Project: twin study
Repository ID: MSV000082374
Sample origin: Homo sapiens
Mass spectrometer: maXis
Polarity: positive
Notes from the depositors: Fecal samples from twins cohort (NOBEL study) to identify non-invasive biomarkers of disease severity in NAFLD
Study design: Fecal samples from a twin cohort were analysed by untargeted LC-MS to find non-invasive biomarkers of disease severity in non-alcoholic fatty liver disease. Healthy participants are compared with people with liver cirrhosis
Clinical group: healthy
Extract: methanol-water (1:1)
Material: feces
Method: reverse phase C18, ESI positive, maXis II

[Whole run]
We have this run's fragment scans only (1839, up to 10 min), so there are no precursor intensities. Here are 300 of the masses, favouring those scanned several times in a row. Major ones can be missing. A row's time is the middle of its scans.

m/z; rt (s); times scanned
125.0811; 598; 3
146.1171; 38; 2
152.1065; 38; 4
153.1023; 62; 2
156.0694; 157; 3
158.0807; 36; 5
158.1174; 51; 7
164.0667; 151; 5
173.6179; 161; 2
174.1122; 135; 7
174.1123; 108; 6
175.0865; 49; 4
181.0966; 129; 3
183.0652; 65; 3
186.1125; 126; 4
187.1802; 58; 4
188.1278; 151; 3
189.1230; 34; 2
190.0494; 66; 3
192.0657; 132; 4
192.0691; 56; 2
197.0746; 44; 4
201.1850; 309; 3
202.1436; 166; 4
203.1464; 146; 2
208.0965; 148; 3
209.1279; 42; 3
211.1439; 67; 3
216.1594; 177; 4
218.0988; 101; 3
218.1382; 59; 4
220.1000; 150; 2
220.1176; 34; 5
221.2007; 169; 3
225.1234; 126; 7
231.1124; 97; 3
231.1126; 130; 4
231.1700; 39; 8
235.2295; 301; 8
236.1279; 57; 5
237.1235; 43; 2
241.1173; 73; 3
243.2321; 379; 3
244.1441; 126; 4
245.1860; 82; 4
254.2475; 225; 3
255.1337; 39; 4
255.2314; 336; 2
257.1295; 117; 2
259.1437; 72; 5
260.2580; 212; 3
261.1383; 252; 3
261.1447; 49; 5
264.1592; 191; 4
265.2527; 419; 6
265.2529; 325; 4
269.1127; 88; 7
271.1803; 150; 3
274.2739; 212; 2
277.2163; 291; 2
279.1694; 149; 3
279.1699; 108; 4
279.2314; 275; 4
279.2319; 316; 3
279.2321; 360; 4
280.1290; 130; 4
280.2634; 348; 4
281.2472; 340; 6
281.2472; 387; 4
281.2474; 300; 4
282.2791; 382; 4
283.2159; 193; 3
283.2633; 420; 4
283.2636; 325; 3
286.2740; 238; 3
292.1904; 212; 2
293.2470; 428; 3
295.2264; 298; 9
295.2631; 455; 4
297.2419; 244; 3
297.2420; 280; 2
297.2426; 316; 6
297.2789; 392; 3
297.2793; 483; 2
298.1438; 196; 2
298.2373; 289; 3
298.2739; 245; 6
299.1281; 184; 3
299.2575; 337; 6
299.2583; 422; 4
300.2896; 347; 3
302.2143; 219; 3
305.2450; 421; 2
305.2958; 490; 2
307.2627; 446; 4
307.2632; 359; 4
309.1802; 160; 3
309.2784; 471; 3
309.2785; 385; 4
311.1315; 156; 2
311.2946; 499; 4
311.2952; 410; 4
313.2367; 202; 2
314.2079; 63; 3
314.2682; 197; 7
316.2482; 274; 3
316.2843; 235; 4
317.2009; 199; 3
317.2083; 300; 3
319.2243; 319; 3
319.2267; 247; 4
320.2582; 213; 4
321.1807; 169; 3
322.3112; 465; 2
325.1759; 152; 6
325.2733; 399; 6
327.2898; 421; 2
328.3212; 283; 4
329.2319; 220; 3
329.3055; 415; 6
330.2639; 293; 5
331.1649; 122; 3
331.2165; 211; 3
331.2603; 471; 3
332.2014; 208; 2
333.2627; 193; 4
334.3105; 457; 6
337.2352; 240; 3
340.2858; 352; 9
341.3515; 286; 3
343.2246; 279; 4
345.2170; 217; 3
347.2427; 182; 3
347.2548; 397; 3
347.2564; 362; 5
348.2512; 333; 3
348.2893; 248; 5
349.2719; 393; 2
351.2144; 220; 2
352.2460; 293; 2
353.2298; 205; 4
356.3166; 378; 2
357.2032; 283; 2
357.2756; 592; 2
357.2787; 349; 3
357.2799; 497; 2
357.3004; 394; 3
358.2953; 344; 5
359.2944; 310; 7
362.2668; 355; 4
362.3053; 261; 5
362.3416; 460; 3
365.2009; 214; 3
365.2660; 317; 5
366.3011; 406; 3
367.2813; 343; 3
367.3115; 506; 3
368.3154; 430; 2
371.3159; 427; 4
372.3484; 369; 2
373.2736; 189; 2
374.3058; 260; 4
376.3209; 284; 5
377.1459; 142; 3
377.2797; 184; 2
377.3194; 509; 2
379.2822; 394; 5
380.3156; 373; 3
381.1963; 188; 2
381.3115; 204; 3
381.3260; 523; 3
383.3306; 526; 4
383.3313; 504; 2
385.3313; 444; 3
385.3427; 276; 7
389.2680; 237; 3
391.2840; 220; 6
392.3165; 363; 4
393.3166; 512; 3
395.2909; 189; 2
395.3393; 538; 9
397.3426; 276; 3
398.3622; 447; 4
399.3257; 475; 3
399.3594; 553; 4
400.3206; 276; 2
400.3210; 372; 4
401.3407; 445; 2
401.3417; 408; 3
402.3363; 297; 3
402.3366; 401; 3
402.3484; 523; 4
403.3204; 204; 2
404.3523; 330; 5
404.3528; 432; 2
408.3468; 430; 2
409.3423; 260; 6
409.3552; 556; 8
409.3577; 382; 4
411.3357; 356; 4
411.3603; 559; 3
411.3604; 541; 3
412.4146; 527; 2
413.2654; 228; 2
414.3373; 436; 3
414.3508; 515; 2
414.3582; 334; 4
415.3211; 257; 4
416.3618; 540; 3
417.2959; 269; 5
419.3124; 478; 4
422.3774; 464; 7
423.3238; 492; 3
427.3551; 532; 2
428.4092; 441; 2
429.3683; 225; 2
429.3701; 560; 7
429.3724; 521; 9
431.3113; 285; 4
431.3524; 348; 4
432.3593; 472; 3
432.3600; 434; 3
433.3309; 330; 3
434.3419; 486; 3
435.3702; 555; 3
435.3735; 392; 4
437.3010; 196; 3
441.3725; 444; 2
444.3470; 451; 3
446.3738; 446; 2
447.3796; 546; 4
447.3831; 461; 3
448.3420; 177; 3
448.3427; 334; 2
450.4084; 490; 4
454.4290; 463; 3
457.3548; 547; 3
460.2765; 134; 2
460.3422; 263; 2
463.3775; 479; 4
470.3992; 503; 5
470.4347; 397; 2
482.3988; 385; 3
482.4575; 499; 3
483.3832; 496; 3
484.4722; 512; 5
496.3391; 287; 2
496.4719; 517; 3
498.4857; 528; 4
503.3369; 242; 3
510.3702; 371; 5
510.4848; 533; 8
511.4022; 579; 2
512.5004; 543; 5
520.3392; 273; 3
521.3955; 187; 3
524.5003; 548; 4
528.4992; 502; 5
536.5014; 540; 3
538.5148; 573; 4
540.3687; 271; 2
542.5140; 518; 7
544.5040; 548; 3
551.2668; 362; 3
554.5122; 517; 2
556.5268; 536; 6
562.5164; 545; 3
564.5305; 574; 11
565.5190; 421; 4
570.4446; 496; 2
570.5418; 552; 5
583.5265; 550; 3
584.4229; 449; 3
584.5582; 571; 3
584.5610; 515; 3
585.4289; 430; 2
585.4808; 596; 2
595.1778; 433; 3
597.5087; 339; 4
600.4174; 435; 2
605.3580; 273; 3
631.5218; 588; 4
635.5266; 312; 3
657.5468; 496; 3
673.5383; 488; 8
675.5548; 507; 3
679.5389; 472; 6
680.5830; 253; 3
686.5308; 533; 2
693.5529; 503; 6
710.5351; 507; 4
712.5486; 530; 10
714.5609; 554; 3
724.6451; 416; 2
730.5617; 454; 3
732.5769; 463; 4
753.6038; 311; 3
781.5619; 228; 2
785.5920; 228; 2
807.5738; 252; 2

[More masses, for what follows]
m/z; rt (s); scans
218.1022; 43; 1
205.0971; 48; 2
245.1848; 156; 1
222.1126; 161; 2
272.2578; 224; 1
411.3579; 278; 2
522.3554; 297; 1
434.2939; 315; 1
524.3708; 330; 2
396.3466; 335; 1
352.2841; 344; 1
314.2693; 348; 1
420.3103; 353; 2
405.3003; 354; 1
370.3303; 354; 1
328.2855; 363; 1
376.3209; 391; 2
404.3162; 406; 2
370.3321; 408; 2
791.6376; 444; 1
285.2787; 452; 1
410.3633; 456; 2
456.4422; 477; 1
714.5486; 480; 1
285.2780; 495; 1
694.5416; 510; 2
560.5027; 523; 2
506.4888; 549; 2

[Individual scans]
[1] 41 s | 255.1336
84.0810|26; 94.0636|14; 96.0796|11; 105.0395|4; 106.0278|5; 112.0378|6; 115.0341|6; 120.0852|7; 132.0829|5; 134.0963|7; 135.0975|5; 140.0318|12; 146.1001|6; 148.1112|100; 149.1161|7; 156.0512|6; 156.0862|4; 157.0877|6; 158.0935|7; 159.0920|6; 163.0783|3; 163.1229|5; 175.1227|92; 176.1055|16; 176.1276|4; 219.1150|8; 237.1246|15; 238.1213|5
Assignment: [M+H]+ of C12H18N2O4; best candidate, uncertain: pyrraline, NC(CCCCn1c(C=O)ccc1CO)C(=O)O. (p = 0.68).
Candidates for C12H18N2O4 [M+H]+, with the chance of each: pyrraline, NC(CCCCn1c(C=O)ccc1CO)C(=O)O, p=68% | NC(CCCCc1cc(CO)[nH]c1C=O)C(=O)O, p=4% | none of these, p=28%
Fragment ions: 84.0810 C5H10N+ | 96.0796 C6H10N+ | 106.0278 C6H4NO+ | 134.0963 C9H12N+ | 148.1112 C10H14N+ | 159.0920 C10H11N2+ | 163.1229 C10H15N2+ (loss of C2H4O4) | 175.1227 C11H15N2+ (loss of CH4O4) | 176.1055 C11H14NO+ (loss of CH5NO3)

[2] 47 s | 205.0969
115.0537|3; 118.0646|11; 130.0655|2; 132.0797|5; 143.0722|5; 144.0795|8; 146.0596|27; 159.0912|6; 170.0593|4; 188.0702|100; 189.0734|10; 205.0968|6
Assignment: C11H12N2O2, seen as [M+H]+. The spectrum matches Tryptophan, NC(Cc1c[nH]c2ccccc12)C(=O)O (MSI level 2). The spectrum does not separate it from O=C(O)CNCc1c[nH]c2ccccc12.
Fragment ions: 115.0537 C9H7+ (loss of C2H6N2O2) | 118.0646 C8H8N+ (loss of C3H5NO2) | 130.0655 C9H8N+ (loss of C2H5NO2) | 132.0797 C9H10N+ (loss of C2H3NO2) | 144.0795 C10H10N+ (loss of CH3NO2) | 146.0596 C9H8NO+ (loss of C2H5NO) | 159.0912 C10H11N2+ (loss of CH2O2) | 170.0593 C11H8NO+ (loss of H2O + NH3) | 188.0702 C11H10NO2+ (loss of NH3) | 205.0968 C11H13N2O2+ precursor

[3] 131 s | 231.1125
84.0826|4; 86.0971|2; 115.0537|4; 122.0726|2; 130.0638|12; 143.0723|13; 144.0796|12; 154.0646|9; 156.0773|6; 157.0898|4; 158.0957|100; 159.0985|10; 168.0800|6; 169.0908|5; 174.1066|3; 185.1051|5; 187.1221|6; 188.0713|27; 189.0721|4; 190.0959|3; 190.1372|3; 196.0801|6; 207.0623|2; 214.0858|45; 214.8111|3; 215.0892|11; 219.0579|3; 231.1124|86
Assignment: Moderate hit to Tetrahydroharman-3-carboxylic acid, CC1NC(C(=O)O)Cc2c1[nH]c1ccccc21; C13H14N2O2 as [M+H]+. The formula is firmer than the structure.
Fragment ions: 130.0638 C9H8N+ | 143.0723 C10H9N+• | 144.0796 C10H10N+ (loss of C3H5NO2) | 154.0646 C11H8N+ (loss of C2H7NO2) | 158.0957 C11H12N+ (loss of C2H3NO2) | 168.0800 C12H10N+ (loss of CH5NO2) | 187.1221 C12H15N2+ (loss of CO2) | 188.0713 C11H10NO2+ (loss of C2H5N) | 214.0858 C13H12NO2+ (loss of NH3) | 231.1124 C13H15N2O2+ precursor

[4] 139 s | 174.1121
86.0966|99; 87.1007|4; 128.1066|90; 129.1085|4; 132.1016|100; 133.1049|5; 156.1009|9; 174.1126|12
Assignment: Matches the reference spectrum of N-acetyl-l-leucine. Formula C8H15NO3, ion [M+H]+, structure CC(=O)NC(CC(C)C)C(=O)O. No standard was run, so an isomer is possible.
Fragment ions: 86.0966 C5H12N+ (loss of C3H4O3) | 128.1066 C7H14NO+ (loss of CH2O2) | 132.1016 C6H14NO2+ (loss of C2H2O) | 156.1009 C8H14NO2+ (loss of H2O) | 174.1126 C8H16NO3+ precursor

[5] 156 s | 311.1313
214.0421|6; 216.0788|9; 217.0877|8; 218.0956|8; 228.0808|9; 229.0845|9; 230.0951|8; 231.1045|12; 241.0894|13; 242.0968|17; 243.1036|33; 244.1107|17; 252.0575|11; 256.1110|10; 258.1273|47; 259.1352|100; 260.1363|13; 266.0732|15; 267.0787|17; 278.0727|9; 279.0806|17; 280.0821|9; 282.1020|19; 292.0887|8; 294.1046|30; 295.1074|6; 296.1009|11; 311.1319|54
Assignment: [M+H]+ of C19H19ClN2, probably Desloratadine, Clc1ccc2c(c1)CCc1cccnc1C2=C1CCNCC1. (p = 0.79).
Candidates for C19H19ClN2 [M+H]+, with the chance of each: Desloratadine, Clc1ccc2c(c1)CCc1cccnc1C2=C1CCNCC1, p=79% | Clc1ccc2c(c1)CCc1ccncc1C2=C1CCNCC1, p=4% | none of these, p=17%
Fragment ions: 214.0421 C13H9ClN+ (loss of C6H11N) | 218.0956 C16H12N+ (loss of C3H8ClN) | 231.1045 C17H13N+• | 252.0575 C16H11ClN+ (loss of C3H9N) | 259.1352 C19H17N+• | 266.0732 C17H13ClN+ (loss of C2H7N) | 267.0787 C17H14ClN+• | 279.0806 C18H14ClN+• | 282.1020 C18H17ClN+ (loss of CH3N) | 294.1046 C19H17ClN+ (loss of NH3) | 311.1319 C19H20ClN2+ precursor

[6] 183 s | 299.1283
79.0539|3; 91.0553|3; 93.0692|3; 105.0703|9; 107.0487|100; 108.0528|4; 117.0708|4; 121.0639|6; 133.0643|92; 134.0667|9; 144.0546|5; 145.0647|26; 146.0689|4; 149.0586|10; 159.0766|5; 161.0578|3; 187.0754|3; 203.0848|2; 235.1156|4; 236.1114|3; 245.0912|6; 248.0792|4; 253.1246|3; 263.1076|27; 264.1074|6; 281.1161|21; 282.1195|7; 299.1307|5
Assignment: Level 2: Enterolactone | C18H18O4 | [M+H]+ | O=C1OCC(Cc2cccc(O)c2)C1Cc1cccc(O)c1.
Fragment ions: 79.0539 C6H7+ | 105.0703 C8H9+ | 107.0487 C7H7O+ from *Cc1cccc(O)c1 | 121.0639 C8H9O+ | 133.0643 C9H9O+ | 145.0647 C10H9O+ | 149.0586 C9H9O2+ | 187.0754 C12H11O2+ | 263.1076 C18H15O2+ (loss of 2 H2O) | 281.1161 C18H17O3+ (loss of H2O) | 299.1307 C18H19O4+ precursor

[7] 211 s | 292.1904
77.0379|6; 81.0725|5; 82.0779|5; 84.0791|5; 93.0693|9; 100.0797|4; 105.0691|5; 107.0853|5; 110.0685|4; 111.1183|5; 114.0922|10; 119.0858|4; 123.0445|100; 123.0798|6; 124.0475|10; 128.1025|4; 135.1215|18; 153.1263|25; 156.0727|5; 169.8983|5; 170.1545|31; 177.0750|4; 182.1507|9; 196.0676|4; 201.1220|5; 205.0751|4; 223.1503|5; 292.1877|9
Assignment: [M+H]+ of C17H25NO3; best candidate, uncertain: N-[(3,4-dihydroxyphenyl)methyl]-8-methylnon-6-enamide, CC(C)C=CCCCCC(=O)NCc1ccc(O)c(O)c1. (p = 0.57).
Candidates for C17H25NO3 [M+H]+, with the chance of each: N-[(3,4-dihydroxyphenyl)methyl]-8-methylnon-6-enamide, CC(C)C=CCCCCC(=O)NCc1ccc(O)c(O)c1, p=57% | none of these, p=43%
Fragment ions: 77.0379 C6H5+ | 93.0693 C7H9+ | 105.0691 C8H9+ | 107.0853 C8H11+ | 123.0445 C7H7O2+ | 123.0798 C8H11O+ | 153.1263 C10H17O+ | 170.1545 C10H20NO+ | 292.1877 C17H26NO3+ precursor

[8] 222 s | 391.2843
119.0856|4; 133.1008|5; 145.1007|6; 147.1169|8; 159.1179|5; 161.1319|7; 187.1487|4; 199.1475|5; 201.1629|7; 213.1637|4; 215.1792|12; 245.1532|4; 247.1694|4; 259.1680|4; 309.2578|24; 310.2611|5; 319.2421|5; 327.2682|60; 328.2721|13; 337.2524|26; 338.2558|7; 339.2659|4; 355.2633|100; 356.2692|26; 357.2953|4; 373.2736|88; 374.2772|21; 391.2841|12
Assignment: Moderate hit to 12-Ketolithocholic acid, CC(CCC(=O)O)C1CCC2C3CCC4CC(O)CCC4(C)C3CC(=O)C12C; C24H38O4 as [M+H]+. The formula is firmer than the structure.
Fragment ions: 119.0856 C9H11+ | 133.1008 C10H13+ | 145.1007 C11H13+ | 147.1169 C11H15+ | 161.1319 C12H17+ | 187.1487 C14H19+ | 199.1475 C15H19+ | 201.1629 C15H21+ | 213.1637 C16H21+ | 215.1792 C16H23+ | 245.1532 C16H21O2+ | 247.1694 C16H23O2+ | 259.1680 C17H23O2+ | 309.2578 C23H33+ | 319.2421 C24H31+ | 327.2682 C23H35O+ (loss of CH2O2 + H2O) | 337.2524 C24H33O+ (loss of 3 H2O) | 355.2633 C24H35O2+ (loss of 2 H2O) | 373.2736 C24H37O3+ (loss of H2O) | 391.2841 C24H39O4+ precursor

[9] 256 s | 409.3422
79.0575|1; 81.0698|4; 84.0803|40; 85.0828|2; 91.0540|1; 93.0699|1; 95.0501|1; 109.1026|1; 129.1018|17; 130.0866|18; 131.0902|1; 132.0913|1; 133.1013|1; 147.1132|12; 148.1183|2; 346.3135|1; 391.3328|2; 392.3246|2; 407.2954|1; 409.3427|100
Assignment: Level 3: C24H44N2O3 | [M+H]+ | FA 18:2 amide of lysine or isomer.
Fragment ions: 81.0698 C6H9+ | 84.0803 C5H10N+ | 129.1018 C6H13N2O+ | 130.0866 C6H12NO2+ | 133.1013 C10H13+ | 147.1132 C6H15N2O2+ | 409.3427 C24H45N2O3+ precursor

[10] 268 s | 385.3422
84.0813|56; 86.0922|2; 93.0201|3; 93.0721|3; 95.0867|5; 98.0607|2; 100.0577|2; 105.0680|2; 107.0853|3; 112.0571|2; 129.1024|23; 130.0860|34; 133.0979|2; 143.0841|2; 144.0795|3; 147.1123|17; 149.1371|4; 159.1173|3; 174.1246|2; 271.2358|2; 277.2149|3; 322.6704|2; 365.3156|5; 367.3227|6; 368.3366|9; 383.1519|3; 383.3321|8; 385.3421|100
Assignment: Formula C22H44N2O3, ion [M+H]+. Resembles Lys-C16:0 (CCCCCCCCCCCCCCCC(=O)NC(CCCCN)C(=O)O) but not peak for peak; possibly an isomer. The isomer CCCCCCCCCCCCCCCC(=O)NCCCCC(N)C(=O)O fits about as well.
Fragment ions: 84.0813 C5H10N+ | 129.1024 C6H13N2O+ | 130.0860 C6H12NO2+ | 147.1123 C6H15N2O2+ | 385.3421 C22H45N2O3+ precursor

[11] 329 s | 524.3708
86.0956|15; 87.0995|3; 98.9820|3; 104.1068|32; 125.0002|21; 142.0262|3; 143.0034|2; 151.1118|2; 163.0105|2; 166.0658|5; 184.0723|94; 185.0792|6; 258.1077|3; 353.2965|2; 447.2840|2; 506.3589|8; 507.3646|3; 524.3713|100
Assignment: Level 3: LPC 18:0 | C26H54NO7P | [M+H]+.
Fragment ions: 86.0956 C5H12N+ | 104.1068 C5H14NO+ | 125.0002 C2H6O4P+ | 166.0658 C12H8N+ | 184.0723 C5H15NO4P+ | 185.0792 C9H13O4+ | 506.3589 C26H53NO6P+ (loss of H2O) | 524.3713 C26H55NO7P+ precursor

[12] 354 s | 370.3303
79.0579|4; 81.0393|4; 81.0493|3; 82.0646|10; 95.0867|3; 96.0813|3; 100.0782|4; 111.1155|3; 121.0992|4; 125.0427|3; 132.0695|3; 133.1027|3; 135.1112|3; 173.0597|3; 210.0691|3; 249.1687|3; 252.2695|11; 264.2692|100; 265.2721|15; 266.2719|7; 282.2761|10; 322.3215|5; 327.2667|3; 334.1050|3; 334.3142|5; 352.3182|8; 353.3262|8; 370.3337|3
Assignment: A weak lead: Cer 22:1;O2, C22H43NO3, [M+H]+. (p = 0.61).
Fragment ions: 82.0646 C5H8N+ | 252.2695 C17H34N+ | 264.2692 C18H34N+ | 352.3182 C22H42NO2+ (loss of H2O) | 370.3337 C22H44NO3+ precursor

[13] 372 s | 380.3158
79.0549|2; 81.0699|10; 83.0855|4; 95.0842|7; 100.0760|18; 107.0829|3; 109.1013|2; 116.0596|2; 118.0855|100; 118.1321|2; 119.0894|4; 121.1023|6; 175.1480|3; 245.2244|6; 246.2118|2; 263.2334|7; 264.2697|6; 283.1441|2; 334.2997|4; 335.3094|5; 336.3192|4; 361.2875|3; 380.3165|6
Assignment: C23H41NO3, [M+H]+: FA 18:2 amide of valine or an isomer (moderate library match).
Fragment ions: 79.0549 C6H7+ | 81.0699 C6H9+ | 83.0855 C6H11+ | 95.0842 C7H11+ | 109.1013 C8H13+ | 118.0855 C5H12NO2+ | 175.1480 C13H19+ | 245.2244 C18H29+ | 380.3165 C23H42NO3+ precursor

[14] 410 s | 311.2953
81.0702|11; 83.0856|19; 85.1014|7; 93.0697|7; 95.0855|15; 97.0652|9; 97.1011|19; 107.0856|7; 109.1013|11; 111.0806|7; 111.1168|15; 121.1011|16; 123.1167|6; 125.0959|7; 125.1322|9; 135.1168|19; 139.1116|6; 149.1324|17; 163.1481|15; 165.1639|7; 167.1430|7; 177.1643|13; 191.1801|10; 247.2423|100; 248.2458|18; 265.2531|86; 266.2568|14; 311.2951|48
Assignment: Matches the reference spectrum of FA 18:1 ethyl ester: C20H38O2, ion [M+H]+.
Fragment ions: 81.0702 C6H9+ | 83.0856 C6H11+ | 85.1014 C6H13+ | 93.0697 C7H9+ | 95.0855 C7H11+ | 97.0652 C6H9O+ | 97.1011 C7H13+ | 107.0856 C8H11+ | 109.1013 C8H13+ | 111.0806 C7H11O+ | 111.1168 C8H15+ | 121.1011 C9H13+ | 123.1167 C9H15+ | 125.0959 C8H13O+ | 125.1322 C9H17+ | 135.1168 C10H15+ | 139.1116 C9H15O+ | 149.1324 C11H17+ | 163.1481 C12H19+ | 165.1639 C12H21+ | 167.1430 C11H19O+ | 247.2423 C18H31+ | 265.2531 C18H33O+ (loss of C2H6O) | 311.2951 C20H39O2+ precursor

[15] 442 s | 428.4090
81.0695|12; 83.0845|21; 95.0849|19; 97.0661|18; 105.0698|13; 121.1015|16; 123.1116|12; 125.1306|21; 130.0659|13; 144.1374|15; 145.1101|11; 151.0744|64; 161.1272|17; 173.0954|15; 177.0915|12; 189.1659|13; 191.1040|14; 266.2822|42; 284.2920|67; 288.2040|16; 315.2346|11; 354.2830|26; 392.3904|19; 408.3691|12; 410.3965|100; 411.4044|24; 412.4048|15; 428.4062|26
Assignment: Likely the lipid Cer 26:0;O2 (C26H53NO3, [M+H]+).

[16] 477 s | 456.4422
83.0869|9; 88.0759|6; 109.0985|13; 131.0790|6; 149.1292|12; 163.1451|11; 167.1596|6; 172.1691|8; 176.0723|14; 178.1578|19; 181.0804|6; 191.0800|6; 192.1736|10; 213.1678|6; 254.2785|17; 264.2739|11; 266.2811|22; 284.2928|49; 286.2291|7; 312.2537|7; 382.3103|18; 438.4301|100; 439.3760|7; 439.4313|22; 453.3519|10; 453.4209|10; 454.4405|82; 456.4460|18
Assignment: Likely the lipid Cer 28:0;O2 (C28H57NO3, [M+H]+).

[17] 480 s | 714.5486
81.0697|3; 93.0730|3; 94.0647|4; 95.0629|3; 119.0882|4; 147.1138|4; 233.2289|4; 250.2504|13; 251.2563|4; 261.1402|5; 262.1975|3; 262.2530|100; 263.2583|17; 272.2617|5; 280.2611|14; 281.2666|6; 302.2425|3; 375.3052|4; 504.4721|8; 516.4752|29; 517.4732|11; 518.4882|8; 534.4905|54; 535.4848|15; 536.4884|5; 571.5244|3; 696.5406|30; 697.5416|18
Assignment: A weak lead: HexCer 34:2;O3, C40H75NO9, [M+H]+. (p = 0.59).
Fragment ions: 94.0647 C6H8N+ | 262.2530 C18H32N+ | 280.2611 C18H34NO+ | 516.4752 C34H62NO2+ | 517.4732 C38H61+ | 534.4905 C34H64NO3+ | 535.4848 C38H63O+ | 696.5406 C40H74NO8+ (loss of H2O)

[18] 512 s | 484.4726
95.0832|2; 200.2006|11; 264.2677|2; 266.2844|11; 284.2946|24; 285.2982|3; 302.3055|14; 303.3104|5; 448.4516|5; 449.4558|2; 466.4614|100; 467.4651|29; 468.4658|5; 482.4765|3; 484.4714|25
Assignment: C30H61NO3, seen as [M+H]+: Cer 30:0;O2. Sum composition; the individual chains are not resolved.
Fragment ions: 200.2006 C12H26NO+ | 266.2844 C18H36N+ | 284.2946 C18H38NO+ | 302.3055 C18H40NO2+ | 448.4516 C30H58NO+ (loss of 2 H2O) | 466.4614 C30H60NO2+ (loss of H2O) | 484.4714 C30H62NO3+ precursor

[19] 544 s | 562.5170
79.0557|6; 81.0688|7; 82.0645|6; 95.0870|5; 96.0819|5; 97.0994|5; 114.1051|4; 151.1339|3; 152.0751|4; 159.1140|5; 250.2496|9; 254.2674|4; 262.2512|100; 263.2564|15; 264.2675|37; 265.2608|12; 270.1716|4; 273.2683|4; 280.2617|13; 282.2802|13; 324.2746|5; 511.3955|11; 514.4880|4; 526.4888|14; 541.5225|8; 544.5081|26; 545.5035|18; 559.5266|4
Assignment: Fragments are those of a ceramide. Mass fits Cer 36:3;O2, C36H67NO3, as [M+H]+.
Fragment ions: 81.0688 C6H9+ | 82.0645 C5H8N+ | 262.2512 C18H32N+ | 264.2675 C18H34N+ | 280.2617 C18H34NO+ | 282.2802 C18H36NO+ | 544.5081 C36H66NO2+ (loss of H2O)

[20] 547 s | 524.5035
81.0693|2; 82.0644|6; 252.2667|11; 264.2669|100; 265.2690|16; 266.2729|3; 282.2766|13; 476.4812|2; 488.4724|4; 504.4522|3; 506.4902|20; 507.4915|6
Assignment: [M+H]+ of Cer 18:1;O2/15:0, C33H65NO3 (rule-based lipid annotation). Double-bond positions are not determined.
Fragment ions: 82.0644 C5H8N+ | 252.2667 C17H34N+ | 264.2669 C18H34N+ | 282.2766 C18H36NO+ | 506.4902 C33H64NO2+ (loss of H2O)

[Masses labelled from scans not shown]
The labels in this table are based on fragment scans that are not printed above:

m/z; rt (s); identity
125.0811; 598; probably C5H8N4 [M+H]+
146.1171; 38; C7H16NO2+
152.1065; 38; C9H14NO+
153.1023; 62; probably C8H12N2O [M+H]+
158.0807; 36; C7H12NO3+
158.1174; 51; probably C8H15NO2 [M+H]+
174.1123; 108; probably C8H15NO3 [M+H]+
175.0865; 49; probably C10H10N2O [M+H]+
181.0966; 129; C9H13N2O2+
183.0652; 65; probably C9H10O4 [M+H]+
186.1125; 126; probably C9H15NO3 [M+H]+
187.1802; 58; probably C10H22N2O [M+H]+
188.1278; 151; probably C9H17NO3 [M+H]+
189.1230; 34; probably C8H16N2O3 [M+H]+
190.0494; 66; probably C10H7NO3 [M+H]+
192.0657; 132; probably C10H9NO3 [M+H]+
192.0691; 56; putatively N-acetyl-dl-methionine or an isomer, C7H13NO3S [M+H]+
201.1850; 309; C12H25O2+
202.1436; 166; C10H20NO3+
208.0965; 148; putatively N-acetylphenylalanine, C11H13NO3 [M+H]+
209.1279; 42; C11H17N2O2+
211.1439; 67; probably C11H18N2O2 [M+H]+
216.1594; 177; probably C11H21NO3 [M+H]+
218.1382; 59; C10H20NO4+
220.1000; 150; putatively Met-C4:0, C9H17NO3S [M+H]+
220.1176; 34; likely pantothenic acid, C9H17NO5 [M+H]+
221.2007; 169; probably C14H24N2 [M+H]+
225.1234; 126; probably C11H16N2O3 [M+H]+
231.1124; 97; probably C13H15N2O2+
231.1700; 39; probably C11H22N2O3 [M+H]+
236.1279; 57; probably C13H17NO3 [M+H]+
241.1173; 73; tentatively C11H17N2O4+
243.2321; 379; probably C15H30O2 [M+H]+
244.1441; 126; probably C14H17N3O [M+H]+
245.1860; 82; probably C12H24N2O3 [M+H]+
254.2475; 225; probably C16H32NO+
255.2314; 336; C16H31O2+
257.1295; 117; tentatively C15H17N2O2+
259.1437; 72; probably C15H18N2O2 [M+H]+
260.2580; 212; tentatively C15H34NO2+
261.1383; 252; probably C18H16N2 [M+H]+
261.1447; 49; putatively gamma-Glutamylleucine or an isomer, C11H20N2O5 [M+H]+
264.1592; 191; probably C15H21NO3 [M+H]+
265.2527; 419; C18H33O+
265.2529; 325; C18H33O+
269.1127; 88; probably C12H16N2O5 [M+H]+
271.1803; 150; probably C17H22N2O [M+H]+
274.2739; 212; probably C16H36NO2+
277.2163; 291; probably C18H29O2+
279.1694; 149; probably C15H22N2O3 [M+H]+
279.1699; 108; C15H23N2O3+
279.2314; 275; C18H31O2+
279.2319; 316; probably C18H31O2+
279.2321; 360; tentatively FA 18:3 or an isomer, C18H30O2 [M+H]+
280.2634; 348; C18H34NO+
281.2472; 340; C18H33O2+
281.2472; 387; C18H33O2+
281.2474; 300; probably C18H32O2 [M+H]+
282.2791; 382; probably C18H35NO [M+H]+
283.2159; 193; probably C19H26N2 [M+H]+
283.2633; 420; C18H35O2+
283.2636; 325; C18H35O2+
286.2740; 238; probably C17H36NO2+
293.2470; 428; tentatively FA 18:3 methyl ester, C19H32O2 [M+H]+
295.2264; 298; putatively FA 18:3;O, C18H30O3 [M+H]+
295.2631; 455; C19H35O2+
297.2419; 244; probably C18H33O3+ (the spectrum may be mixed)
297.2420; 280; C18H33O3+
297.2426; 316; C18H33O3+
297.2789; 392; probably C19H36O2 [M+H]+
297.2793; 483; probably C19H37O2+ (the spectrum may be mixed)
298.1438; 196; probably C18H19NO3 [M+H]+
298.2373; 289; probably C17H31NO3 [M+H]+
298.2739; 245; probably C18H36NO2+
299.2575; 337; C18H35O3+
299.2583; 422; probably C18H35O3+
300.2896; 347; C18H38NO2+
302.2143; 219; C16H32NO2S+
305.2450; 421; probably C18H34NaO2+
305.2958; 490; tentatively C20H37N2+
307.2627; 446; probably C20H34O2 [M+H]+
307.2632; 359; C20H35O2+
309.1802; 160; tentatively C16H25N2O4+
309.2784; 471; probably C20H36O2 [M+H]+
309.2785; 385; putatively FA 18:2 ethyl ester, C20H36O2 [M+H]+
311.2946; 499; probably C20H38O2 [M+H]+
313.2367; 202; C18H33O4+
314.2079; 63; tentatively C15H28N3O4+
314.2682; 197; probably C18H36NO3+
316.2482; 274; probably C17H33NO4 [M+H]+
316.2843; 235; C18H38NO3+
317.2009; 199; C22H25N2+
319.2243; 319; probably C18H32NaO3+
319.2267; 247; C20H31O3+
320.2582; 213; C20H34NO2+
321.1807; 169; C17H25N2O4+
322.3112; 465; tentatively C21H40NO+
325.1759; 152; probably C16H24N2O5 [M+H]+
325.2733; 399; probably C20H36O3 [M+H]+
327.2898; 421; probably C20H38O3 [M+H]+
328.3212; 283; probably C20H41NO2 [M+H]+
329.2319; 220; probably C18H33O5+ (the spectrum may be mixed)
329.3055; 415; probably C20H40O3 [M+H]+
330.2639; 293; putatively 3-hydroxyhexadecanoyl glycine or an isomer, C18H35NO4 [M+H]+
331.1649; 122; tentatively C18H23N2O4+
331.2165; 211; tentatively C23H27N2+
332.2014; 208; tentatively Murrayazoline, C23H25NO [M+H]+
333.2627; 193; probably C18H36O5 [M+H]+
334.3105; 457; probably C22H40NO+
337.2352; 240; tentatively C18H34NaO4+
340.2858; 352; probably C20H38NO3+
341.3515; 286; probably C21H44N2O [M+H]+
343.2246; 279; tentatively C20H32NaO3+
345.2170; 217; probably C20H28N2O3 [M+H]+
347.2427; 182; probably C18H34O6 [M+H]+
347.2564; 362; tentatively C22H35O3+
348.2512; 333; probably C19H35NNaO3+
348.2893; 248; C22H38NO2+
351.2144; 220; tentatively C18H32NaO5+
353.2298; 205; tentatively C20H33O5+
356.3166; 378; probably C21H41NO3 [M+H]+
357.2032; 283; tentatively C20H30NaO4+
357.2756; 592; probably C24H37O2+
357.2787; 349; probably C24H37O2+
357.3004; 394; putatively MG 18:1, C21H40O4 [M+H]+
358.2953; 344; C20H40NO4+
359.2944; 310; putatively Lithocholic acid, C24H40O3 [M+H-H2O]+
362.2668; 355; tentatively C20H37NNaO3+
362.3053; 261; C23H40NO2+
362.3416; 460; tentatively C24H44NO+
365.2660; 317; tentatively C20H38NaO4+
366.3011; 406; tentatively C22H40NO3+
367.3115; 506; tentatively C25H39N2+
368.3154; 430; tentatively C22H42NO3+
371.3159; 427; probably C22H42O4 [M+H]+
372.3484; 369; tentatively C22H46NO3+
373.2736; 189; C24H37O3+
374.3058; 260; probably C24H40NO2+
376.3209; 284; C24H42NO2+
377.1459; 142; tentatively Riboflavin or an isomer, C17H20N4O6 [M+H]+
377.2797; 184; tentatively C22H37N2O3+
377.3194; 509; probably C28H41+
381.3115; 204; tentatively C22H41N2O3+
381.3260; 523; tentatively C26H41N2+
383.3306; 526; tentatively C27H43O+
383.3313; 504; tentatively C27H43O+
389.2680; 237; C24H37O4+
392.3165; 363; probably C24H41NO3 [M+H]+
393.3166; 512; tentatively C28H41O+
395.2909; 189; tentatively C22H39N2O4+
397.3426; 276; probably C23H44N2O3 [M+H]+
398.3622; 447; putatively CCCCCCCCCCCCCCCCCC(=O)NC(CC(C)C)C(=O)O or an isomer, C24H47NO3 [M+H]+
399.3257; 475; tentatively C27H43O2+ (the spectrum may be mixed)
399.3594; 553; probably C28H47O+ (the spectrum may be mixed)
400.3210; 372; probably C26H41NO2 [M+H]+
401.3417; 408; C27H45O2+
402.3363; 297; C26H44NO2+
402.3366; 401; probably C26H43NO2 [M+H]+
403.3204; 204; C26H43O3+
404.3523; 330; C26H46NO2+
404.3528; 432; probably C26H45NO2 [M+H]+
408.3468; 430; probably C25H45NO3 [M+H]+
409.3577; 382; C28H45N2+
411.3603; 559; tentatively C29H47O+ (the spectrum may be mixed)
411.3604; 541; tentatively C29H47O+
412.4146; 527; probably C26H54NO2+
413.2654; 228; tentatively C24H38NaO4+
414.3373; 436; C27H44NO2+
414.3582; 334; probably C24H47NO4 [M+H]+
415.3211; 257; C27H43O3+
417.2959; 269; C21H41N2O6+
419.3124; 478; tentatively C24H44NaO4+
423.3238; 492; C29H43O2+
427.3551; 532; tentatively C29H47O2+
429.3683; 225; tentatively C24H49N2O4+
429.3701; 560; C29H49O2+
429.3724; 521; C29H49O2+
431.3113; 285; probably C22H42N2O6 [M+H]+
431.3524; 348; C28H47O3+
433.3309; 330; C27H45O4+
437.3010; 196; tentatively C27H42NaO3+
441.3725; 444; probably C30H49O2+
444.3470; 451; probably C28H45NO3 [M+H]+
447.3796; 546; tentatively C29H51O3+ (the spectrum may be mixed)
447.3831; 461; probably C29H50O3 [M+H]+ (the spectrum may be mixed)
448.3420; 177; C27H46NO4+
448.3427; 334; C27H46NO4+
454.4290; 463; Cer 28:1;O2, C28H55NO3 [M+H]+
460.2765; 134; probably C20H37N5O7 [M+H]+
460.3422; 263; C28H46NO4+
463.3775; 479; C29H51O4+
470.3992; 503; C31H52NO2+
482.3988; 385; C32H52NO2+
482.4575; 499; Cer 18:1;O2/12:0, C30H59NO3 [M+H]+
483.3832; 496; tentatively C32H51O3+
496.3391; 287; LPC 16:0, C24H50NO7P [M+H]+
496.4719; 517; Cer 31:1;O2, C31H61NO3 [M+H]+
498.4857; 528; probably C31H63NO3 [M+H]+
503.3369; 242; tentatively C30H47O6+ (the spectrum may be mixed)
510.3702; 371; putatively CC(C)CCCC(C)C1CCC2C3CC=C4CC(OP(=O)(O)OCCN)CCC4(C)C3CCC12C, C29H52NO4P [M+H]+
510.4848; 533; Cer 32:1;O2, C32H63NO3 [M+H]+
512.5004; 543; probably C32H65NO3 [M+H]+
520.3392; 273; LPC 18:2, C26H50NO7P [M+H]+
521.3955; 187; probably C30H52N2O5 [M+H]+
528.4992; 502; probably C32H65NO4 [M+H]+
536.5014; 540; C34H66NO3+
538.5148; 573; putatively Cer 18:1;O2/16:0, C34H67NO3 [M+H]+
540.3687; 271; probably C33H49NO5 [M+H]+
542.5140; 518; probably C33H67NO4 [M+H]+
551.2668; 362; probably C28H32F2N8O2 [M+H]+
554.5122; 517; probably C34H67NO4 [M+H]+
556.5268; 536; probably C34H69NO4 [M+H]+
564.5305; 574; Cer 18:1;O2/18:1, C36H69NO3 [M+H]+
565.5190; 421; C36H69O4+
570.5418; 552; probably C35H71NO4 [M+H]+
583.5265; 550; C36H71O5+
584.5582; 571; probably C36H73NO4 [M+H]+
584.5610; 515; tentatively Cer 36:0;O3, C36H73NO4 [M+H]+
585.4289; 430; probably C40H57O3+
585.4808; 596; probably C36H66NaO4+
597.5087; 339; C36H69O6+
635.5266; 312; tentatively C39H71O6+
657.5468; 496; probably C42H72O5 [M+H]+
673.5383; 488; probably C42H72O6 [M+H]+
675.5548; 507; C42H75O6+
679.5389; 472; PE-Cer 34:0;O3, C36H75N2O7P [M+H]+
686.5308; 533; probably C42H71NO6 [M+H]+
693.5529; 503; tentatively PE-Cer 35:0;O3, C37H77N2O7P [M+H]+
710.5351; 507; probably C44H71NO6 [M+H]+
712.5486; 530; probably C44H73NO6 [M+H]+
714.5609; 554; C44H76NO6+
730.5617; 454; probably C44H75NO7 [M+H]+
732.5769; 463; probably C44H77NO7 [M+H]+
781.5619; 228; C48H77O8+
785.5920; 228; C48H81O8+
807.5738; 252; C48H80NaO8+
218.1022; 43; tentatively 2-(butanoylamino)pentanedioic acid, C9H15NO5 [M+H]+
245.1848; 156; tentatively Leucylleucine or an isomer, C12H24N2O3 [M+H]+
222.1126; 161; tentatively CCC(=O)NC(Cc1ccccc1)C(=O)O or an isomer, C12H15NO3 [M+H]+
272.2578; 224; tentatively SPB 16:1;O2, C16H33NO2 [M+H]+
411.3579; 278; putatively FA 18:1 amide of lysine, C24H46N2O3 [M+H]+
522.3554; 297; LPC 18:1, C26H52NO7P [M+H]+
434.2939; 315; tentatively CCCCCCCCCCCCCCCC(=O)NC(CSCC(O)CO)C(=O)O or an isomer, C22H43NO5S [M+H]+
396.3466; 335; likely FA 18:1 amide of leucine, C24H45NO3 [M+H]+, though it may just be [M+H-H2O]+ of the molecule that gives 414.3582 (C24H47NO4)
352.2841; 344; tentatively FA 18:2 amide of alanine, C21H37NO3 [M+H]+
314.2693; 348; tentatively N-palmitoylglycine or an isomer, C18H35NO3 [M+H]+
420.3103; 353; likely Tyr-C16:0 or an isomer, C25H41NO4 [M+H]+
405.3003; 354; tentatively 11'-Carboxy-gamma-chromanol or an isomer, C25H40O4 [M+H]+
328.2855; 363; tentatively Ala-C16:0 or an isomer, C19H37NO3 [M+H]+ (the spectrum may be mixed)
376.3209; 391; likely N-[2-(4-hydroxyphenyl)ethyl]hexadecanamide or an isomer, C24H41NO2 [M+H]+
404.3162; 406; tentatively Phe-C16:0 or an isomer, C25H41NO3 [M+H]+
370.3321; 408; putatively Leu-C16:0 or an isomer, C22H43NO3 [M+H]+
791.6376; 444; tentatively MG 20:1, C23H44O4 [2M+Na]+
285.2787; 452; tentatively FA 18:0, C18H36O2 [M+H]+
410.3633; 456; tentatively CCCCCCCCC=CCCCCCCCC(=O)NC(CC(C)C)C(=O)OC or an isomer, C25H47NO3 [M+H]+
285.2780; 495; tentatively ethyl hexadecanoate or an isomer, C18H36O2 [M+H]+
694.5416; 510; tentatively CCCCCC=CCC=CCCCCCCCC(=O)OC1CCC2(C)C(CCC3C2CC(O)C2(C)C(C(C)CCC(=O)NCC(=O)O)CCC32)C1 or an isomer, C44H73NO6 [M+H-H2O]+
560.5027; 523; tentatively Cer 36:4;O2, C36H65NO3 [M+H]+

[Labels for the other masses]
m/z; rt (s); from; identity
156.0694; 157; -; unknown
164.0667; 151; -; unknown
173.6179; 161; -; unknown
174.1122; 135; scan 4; putatively N-acetyl-l-leucine or an isomer, C8H15NO3 [M+H]+
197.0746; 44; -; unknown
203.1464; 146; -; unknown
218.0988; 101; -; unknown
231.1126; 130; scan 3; tentatively Tetrahydroharman-3-carboxylic acid or an isomer, C13H14N2O2 [M+H]+
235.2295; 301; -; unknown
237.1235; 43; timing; probably [M+H-H2O]+ of the molecule that gives 255.1337 (tentatively pyrraline)
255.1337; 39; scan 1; tentatively pyrraline, C12H18N2O4 [M+H]+
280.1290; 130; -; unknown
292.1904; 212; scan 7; tentatively N-[(3,4-dihydroxyphenyl)methyl]-8-methylnon-6-enamide, C17H25NO3 [M+H]+
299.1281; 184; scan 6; putatively Enterolactone, C18H18O4 [M+H]+
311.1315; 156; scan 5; likely Desloratadine, C19H19ClN2 [M+H]+
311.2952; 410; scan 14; putatively FA 18:1 ethyl ester, C20H38O2 [M+H]+
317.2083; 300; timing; probably [M+Na]+ of the molecule that gives 295.2264 (putatively FA 18:3;O)
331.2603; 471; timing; probably [M+Na]+ of the molecule that gives 309.2784 (C20H36O2)
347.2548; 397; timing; probably [M+Na]+ of the molecule that gives 325.2733 (C20H36O3)
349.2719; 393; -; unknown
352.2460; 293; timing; probably [M+Na]+ of the molecule that gives 330.2639 (putatively 3-hydroxyhexadecanoyl glycine or an isomer)
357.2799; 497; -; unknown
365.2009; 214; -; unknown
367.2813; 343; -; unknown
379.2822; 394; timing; probably [M+Na]+ of the molecule that gives 357.3004 (putatively MG 18:1)
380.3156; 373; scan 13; tentatively FA 18:2 amide of valine or an isomer, C23H41NO3 [M+H]+
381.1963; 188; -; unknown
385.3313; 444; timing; probably [M+H]+ of the molecule that gives 791.6376 (tentatively MG 20:1)
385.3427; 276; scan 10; tentatively Lys-C16:0 or an isomer, C22H44N2O3 [M+H]+
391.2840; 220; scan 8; tentatively 12-Ketolithocholic acid or an isomer, C24H38O4 [M+H]+
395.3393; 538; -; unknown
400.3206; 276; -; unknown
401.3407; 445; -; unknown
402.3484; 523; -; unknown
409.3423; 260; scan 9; tentatively FA 18:2 amide of lysine or an isomer, C24H44N2O3 [M+H]+
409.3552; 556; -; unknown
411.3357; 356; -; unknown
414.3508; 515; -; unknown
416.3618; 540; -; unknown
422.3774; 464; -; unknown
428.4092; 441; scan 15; likely Cer 26:0;O2, C26H53NO3 [M+H]+
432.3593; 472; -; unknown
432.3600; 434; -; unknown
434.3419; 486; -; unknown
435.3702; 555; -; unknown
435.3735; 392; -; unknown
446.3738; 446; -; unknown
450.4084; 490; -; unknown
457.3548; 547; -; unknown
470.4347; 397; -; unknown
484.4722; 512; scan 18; putatively Cer 30:0;O2, C30H61NO3 [M+H]+
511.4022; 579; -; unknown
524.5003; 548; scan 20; Cer 18:1;O2/15:0, C33H65NO3 [M+H]+
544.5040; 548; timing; probably [M+H-H2O]+ of the molecule that gives 562.5164 (Cer 36:3;O2)
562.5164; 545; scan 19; Cer 36:3;O2, C36H67NO3 [M+H]+
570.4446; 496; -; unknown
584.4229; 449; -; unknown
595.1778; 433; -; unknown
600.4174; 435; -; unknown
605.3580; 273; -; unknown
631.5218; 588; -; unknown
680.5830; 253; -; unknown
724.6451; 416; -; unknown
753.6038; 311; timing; probably [2M+H]+ of the molecule that gives 359.2944 (putatively Lithocholic acid)
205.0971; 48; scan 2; putatively Tryptophan or an isomer, C11H12N2O2 [M+H]+
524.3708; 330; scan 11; LPC 18:0, C26H54NO7P [M+H]+
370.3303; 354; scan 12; tentatively Cer 22:1;O2, C22H43NO3 [M+H]+
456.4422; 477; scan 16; likely Cer 28:0;O2, C28H57NO3 [M+H]+
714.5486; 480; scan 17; tentatively HexCer 34:2;O3, C40H75NO9 [M+H]+
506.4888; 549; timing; probably [M+H-H2O]+ of the molecule that gives 524.5003 (Cer 18:1;O2/15:0)

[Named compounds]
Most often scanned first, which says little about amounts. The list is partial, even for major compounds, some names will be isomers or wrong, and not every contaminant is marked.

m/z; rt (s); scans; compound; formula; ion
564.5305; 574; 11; Cer 18:1;O2/18:1; C36H69NO3; [M+H]+
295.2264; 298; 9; putatively FA 18:3;O; C18H30O3; [M+H]+
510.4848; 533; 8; Cer 32:1;O2; C32H63NO3; [M+H]+
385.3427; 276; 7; tentatively Lys-C16:0 or an isomer; C22H44N2O3; [M+H]+
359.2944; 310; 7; putatively Lithocholic acid; C24H40O3; [M+H-H2O]+
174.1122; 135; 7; putatively N-acetyl-l-leucine or an isomer; C8H15NO3; [M+H]+
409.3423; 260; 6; tentatively FA 18:2 amide of lysine or an isomer; C24H44N2O3; [M+H]+
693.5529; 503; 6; tentatively PE-Cer 35:0;O3; C37H77N2O7P; [M+H]+
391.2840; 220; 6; tentatively 12-Ketolithocholic acid or an isomer; C24H38O4; [M+H]+
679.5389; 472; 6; PE-Cer 34:0;O3; C36H75N2O7P; [M+H]+
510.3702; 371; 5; putatively CC(C)CCCC(C)C1CCC2C3CC=C4CC(OP(=O)(O)OCCN)CCC4(C)C3CCC12C; C29H52NO4P; [M+H]+
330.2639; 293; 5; putatively 3-hydroxyhexadecanoyl glycine or an isomer; C18H35NO4; [M+H]+
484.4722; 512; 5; putatively Cer 30:0;O2; C30H61NO3; [M+H]+
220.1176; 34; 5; likely pantothenic acid; C9H17NO5; [M+H]+
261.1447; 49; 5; putatively gamma-Glutamylleucine or an isomer; C11H20N2O5; [M+H]+
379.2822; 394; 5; putatively MG 18:1; C21H40O4; probably [M+Na]+
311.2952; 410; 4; putatively FA 18:1 ethyl ester; C20H38O2; [M+H]+
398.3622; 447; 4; putatively CCCCCCCCCCCCCCCCCC(=O)NC(CC(C)C)C(=O)O or an isomer; C24H47NO3; [M+H]+
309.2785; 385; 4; putatively FA 18:2 ethyl ester; C20H36O2; [M+H]+
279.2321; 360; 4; tentatively FA 18:3 or an isomer; C18H30O2; [M+H]+
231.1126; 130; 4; tentatively Tetrahydroharman-3-carboxylic acid or an isomer; C13H14N2O2; [M+H]+
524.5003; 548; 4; Cer 18:1;O2/15:0; C33H65NO3; [M+H]+
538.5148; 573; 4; putatively Cer 18:1;O2/16:0; C34H67NO3; [M+H]+
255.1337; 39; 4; tentatively pyrraline; C12H18N2O4; [M+H]+
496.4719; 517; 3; Cer 31:1;O2; C31H61NO3; [M+H]+
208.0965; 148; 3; putatively N-acetylphenylalanine; C11H13NO3; [M+H]+
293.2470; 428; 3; tentatively FA 18:3 methyl ester; C19H32O2; [M+H]+
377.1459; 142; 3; tentatively Riboflavin or an isomer; C17H20N4O6; [M+H]+
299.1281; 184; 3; putatively Enterolactone; C18H18O4; [M+H]+
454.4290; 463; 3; Cer 28:1;O2; C28H55NO3; [M+H]+
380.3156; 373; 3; tentatively FA 18:2 amide of valine or an isomer; C23H41NO3; [M+H]+
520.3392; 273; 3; LPC 18:2; C26H50NO7P; [M+H]+
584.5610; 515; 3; tentatively Cer 36:0;O3; C36H73NO4; [M+H]+
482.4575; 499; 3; Cer 18:1;O2/12:0; C30H59NO3; [M+H]+
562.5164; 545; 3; Cer 36:3;O2; C36H67NO3; [M+H]+
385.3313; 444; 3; tentatively MG 20:1; C23H44O4; probably [M+H]+
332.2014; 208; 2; tentatively Murrayazoline; C23H25NO; [M+H]+
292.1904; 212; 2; tentatively N-[(3,4-dihydroxyphenyl)methyl]-8-methylnon-6-enamide; C17H25NO3; [M+H]+
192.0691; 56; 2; putatively N-acetyl-dl-methionine or an isomer; C7H13NO3S; [M+H]+
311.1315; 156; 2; likely Desloratadine; C19H19ClN2; [M+H]+
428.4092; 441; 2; likely Cer 26:0;O2; C26H53NO3; [M+H]+
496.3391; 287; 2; LPC 16:0; C24H50NO7P; [M+H]+
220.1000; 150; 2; putatively Met-C4:0; C9H17NO3S; [M+H]+
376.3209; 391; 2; likely N-[2-(4-hydroxyphenyl)ethyl]hexadecanamide or an isomer; C24H41NO2; [M+H]+
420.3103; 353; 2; likely Tyr-C16:0 or an isomer; C25H41NO4; [M+H]+
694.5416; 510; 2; tentatively CCCCCC=CCC=CCCCCCCCC(=O)OC1CCC2(C)C(CCC3C2CC(O)C2(C)C(C(C)CCC(=O)NCC(=O)O)CCC32)C1 or an isomer; C44H73NO6; [M+H-H2O]+
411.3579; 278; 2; putatively FA 18:1 amide of lysine; C24H46N2O3; [M+H]+
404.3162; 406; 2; tentatively Phe-C16:0 or an isomer; C25H41NO3; [M+H]+
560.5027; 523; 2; tentatively Cer 36:4;O2; C36H65NO3; [M+H]+
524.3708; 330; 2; LPC 18:0; C26H54NO7P; [M+H]+
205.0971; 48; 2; putatively Tryptophan or an isomer; C11H12N2O2; [M+H]+
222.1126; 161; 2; tentatively CCC(=O)NC(Cc1ccccc1)C(=O)O or an isomer; C12H15NO3; [M+H]+
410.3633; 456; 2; tentatively CCCCCCCCC=CCCCCCCCC(=O)NC(CC(C)C)C(=O)OC or an isomer; C25H47NO3; [M+H]+
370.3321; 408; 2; putatively Leu-C16:0 or an isomer; C22H43NO3; [M+H]+
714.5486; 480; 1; tentatively HexCer 34:2;O3; C40H75NO9; [M+H]+
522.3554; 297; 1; LPC 18:1; C26H52NO7P; [M+H]+
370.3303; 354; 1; tentatively Cer 22:1;O2; C22H43NO3; [M+H]+
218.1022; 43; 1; tentatively 2-(butanoylamino)pentanedioic acid; C9H15NO5; [M+H]+
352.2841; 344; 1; tentatively FA 18:2 amide of alanine; C21H37NO3; [M+H]+
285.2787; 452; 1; tentatively FA 18:0; C18H36O2; [M+H]+
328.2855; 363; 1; tentatively Ala-C16:0 or an isomer (the spectrum may be mixed); C19H37NO3; [M+H]+
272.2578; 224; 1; tentatively SPB 16:1;O2; C16H33NO2; [M+H]+
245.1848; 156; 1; tentatively Leucylleucine or an isomer; C12H24N2O3; [M+H]+
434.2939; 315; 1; tentatively CCCCCCCCCCCCCCCC(=O)NC(CSCC(O)CO)C(=O)O or an isomer; C22H43NO5S; [M+H]+
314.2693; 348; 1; tentatively N-palmitoylglycine or an isomer; C18H35NO3; [M+H]+
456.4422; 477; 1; likely Cer 28:0;O2; C28H57NO3; [M+H]+
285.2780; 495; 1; tentatively ethyl hexadecanoate or an isomer; C18H36O2; [M+H]+
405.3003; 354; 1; tentatively 11'-Carboxy-gamma-chromanol or an isomer; C25H40O4; [M+H]+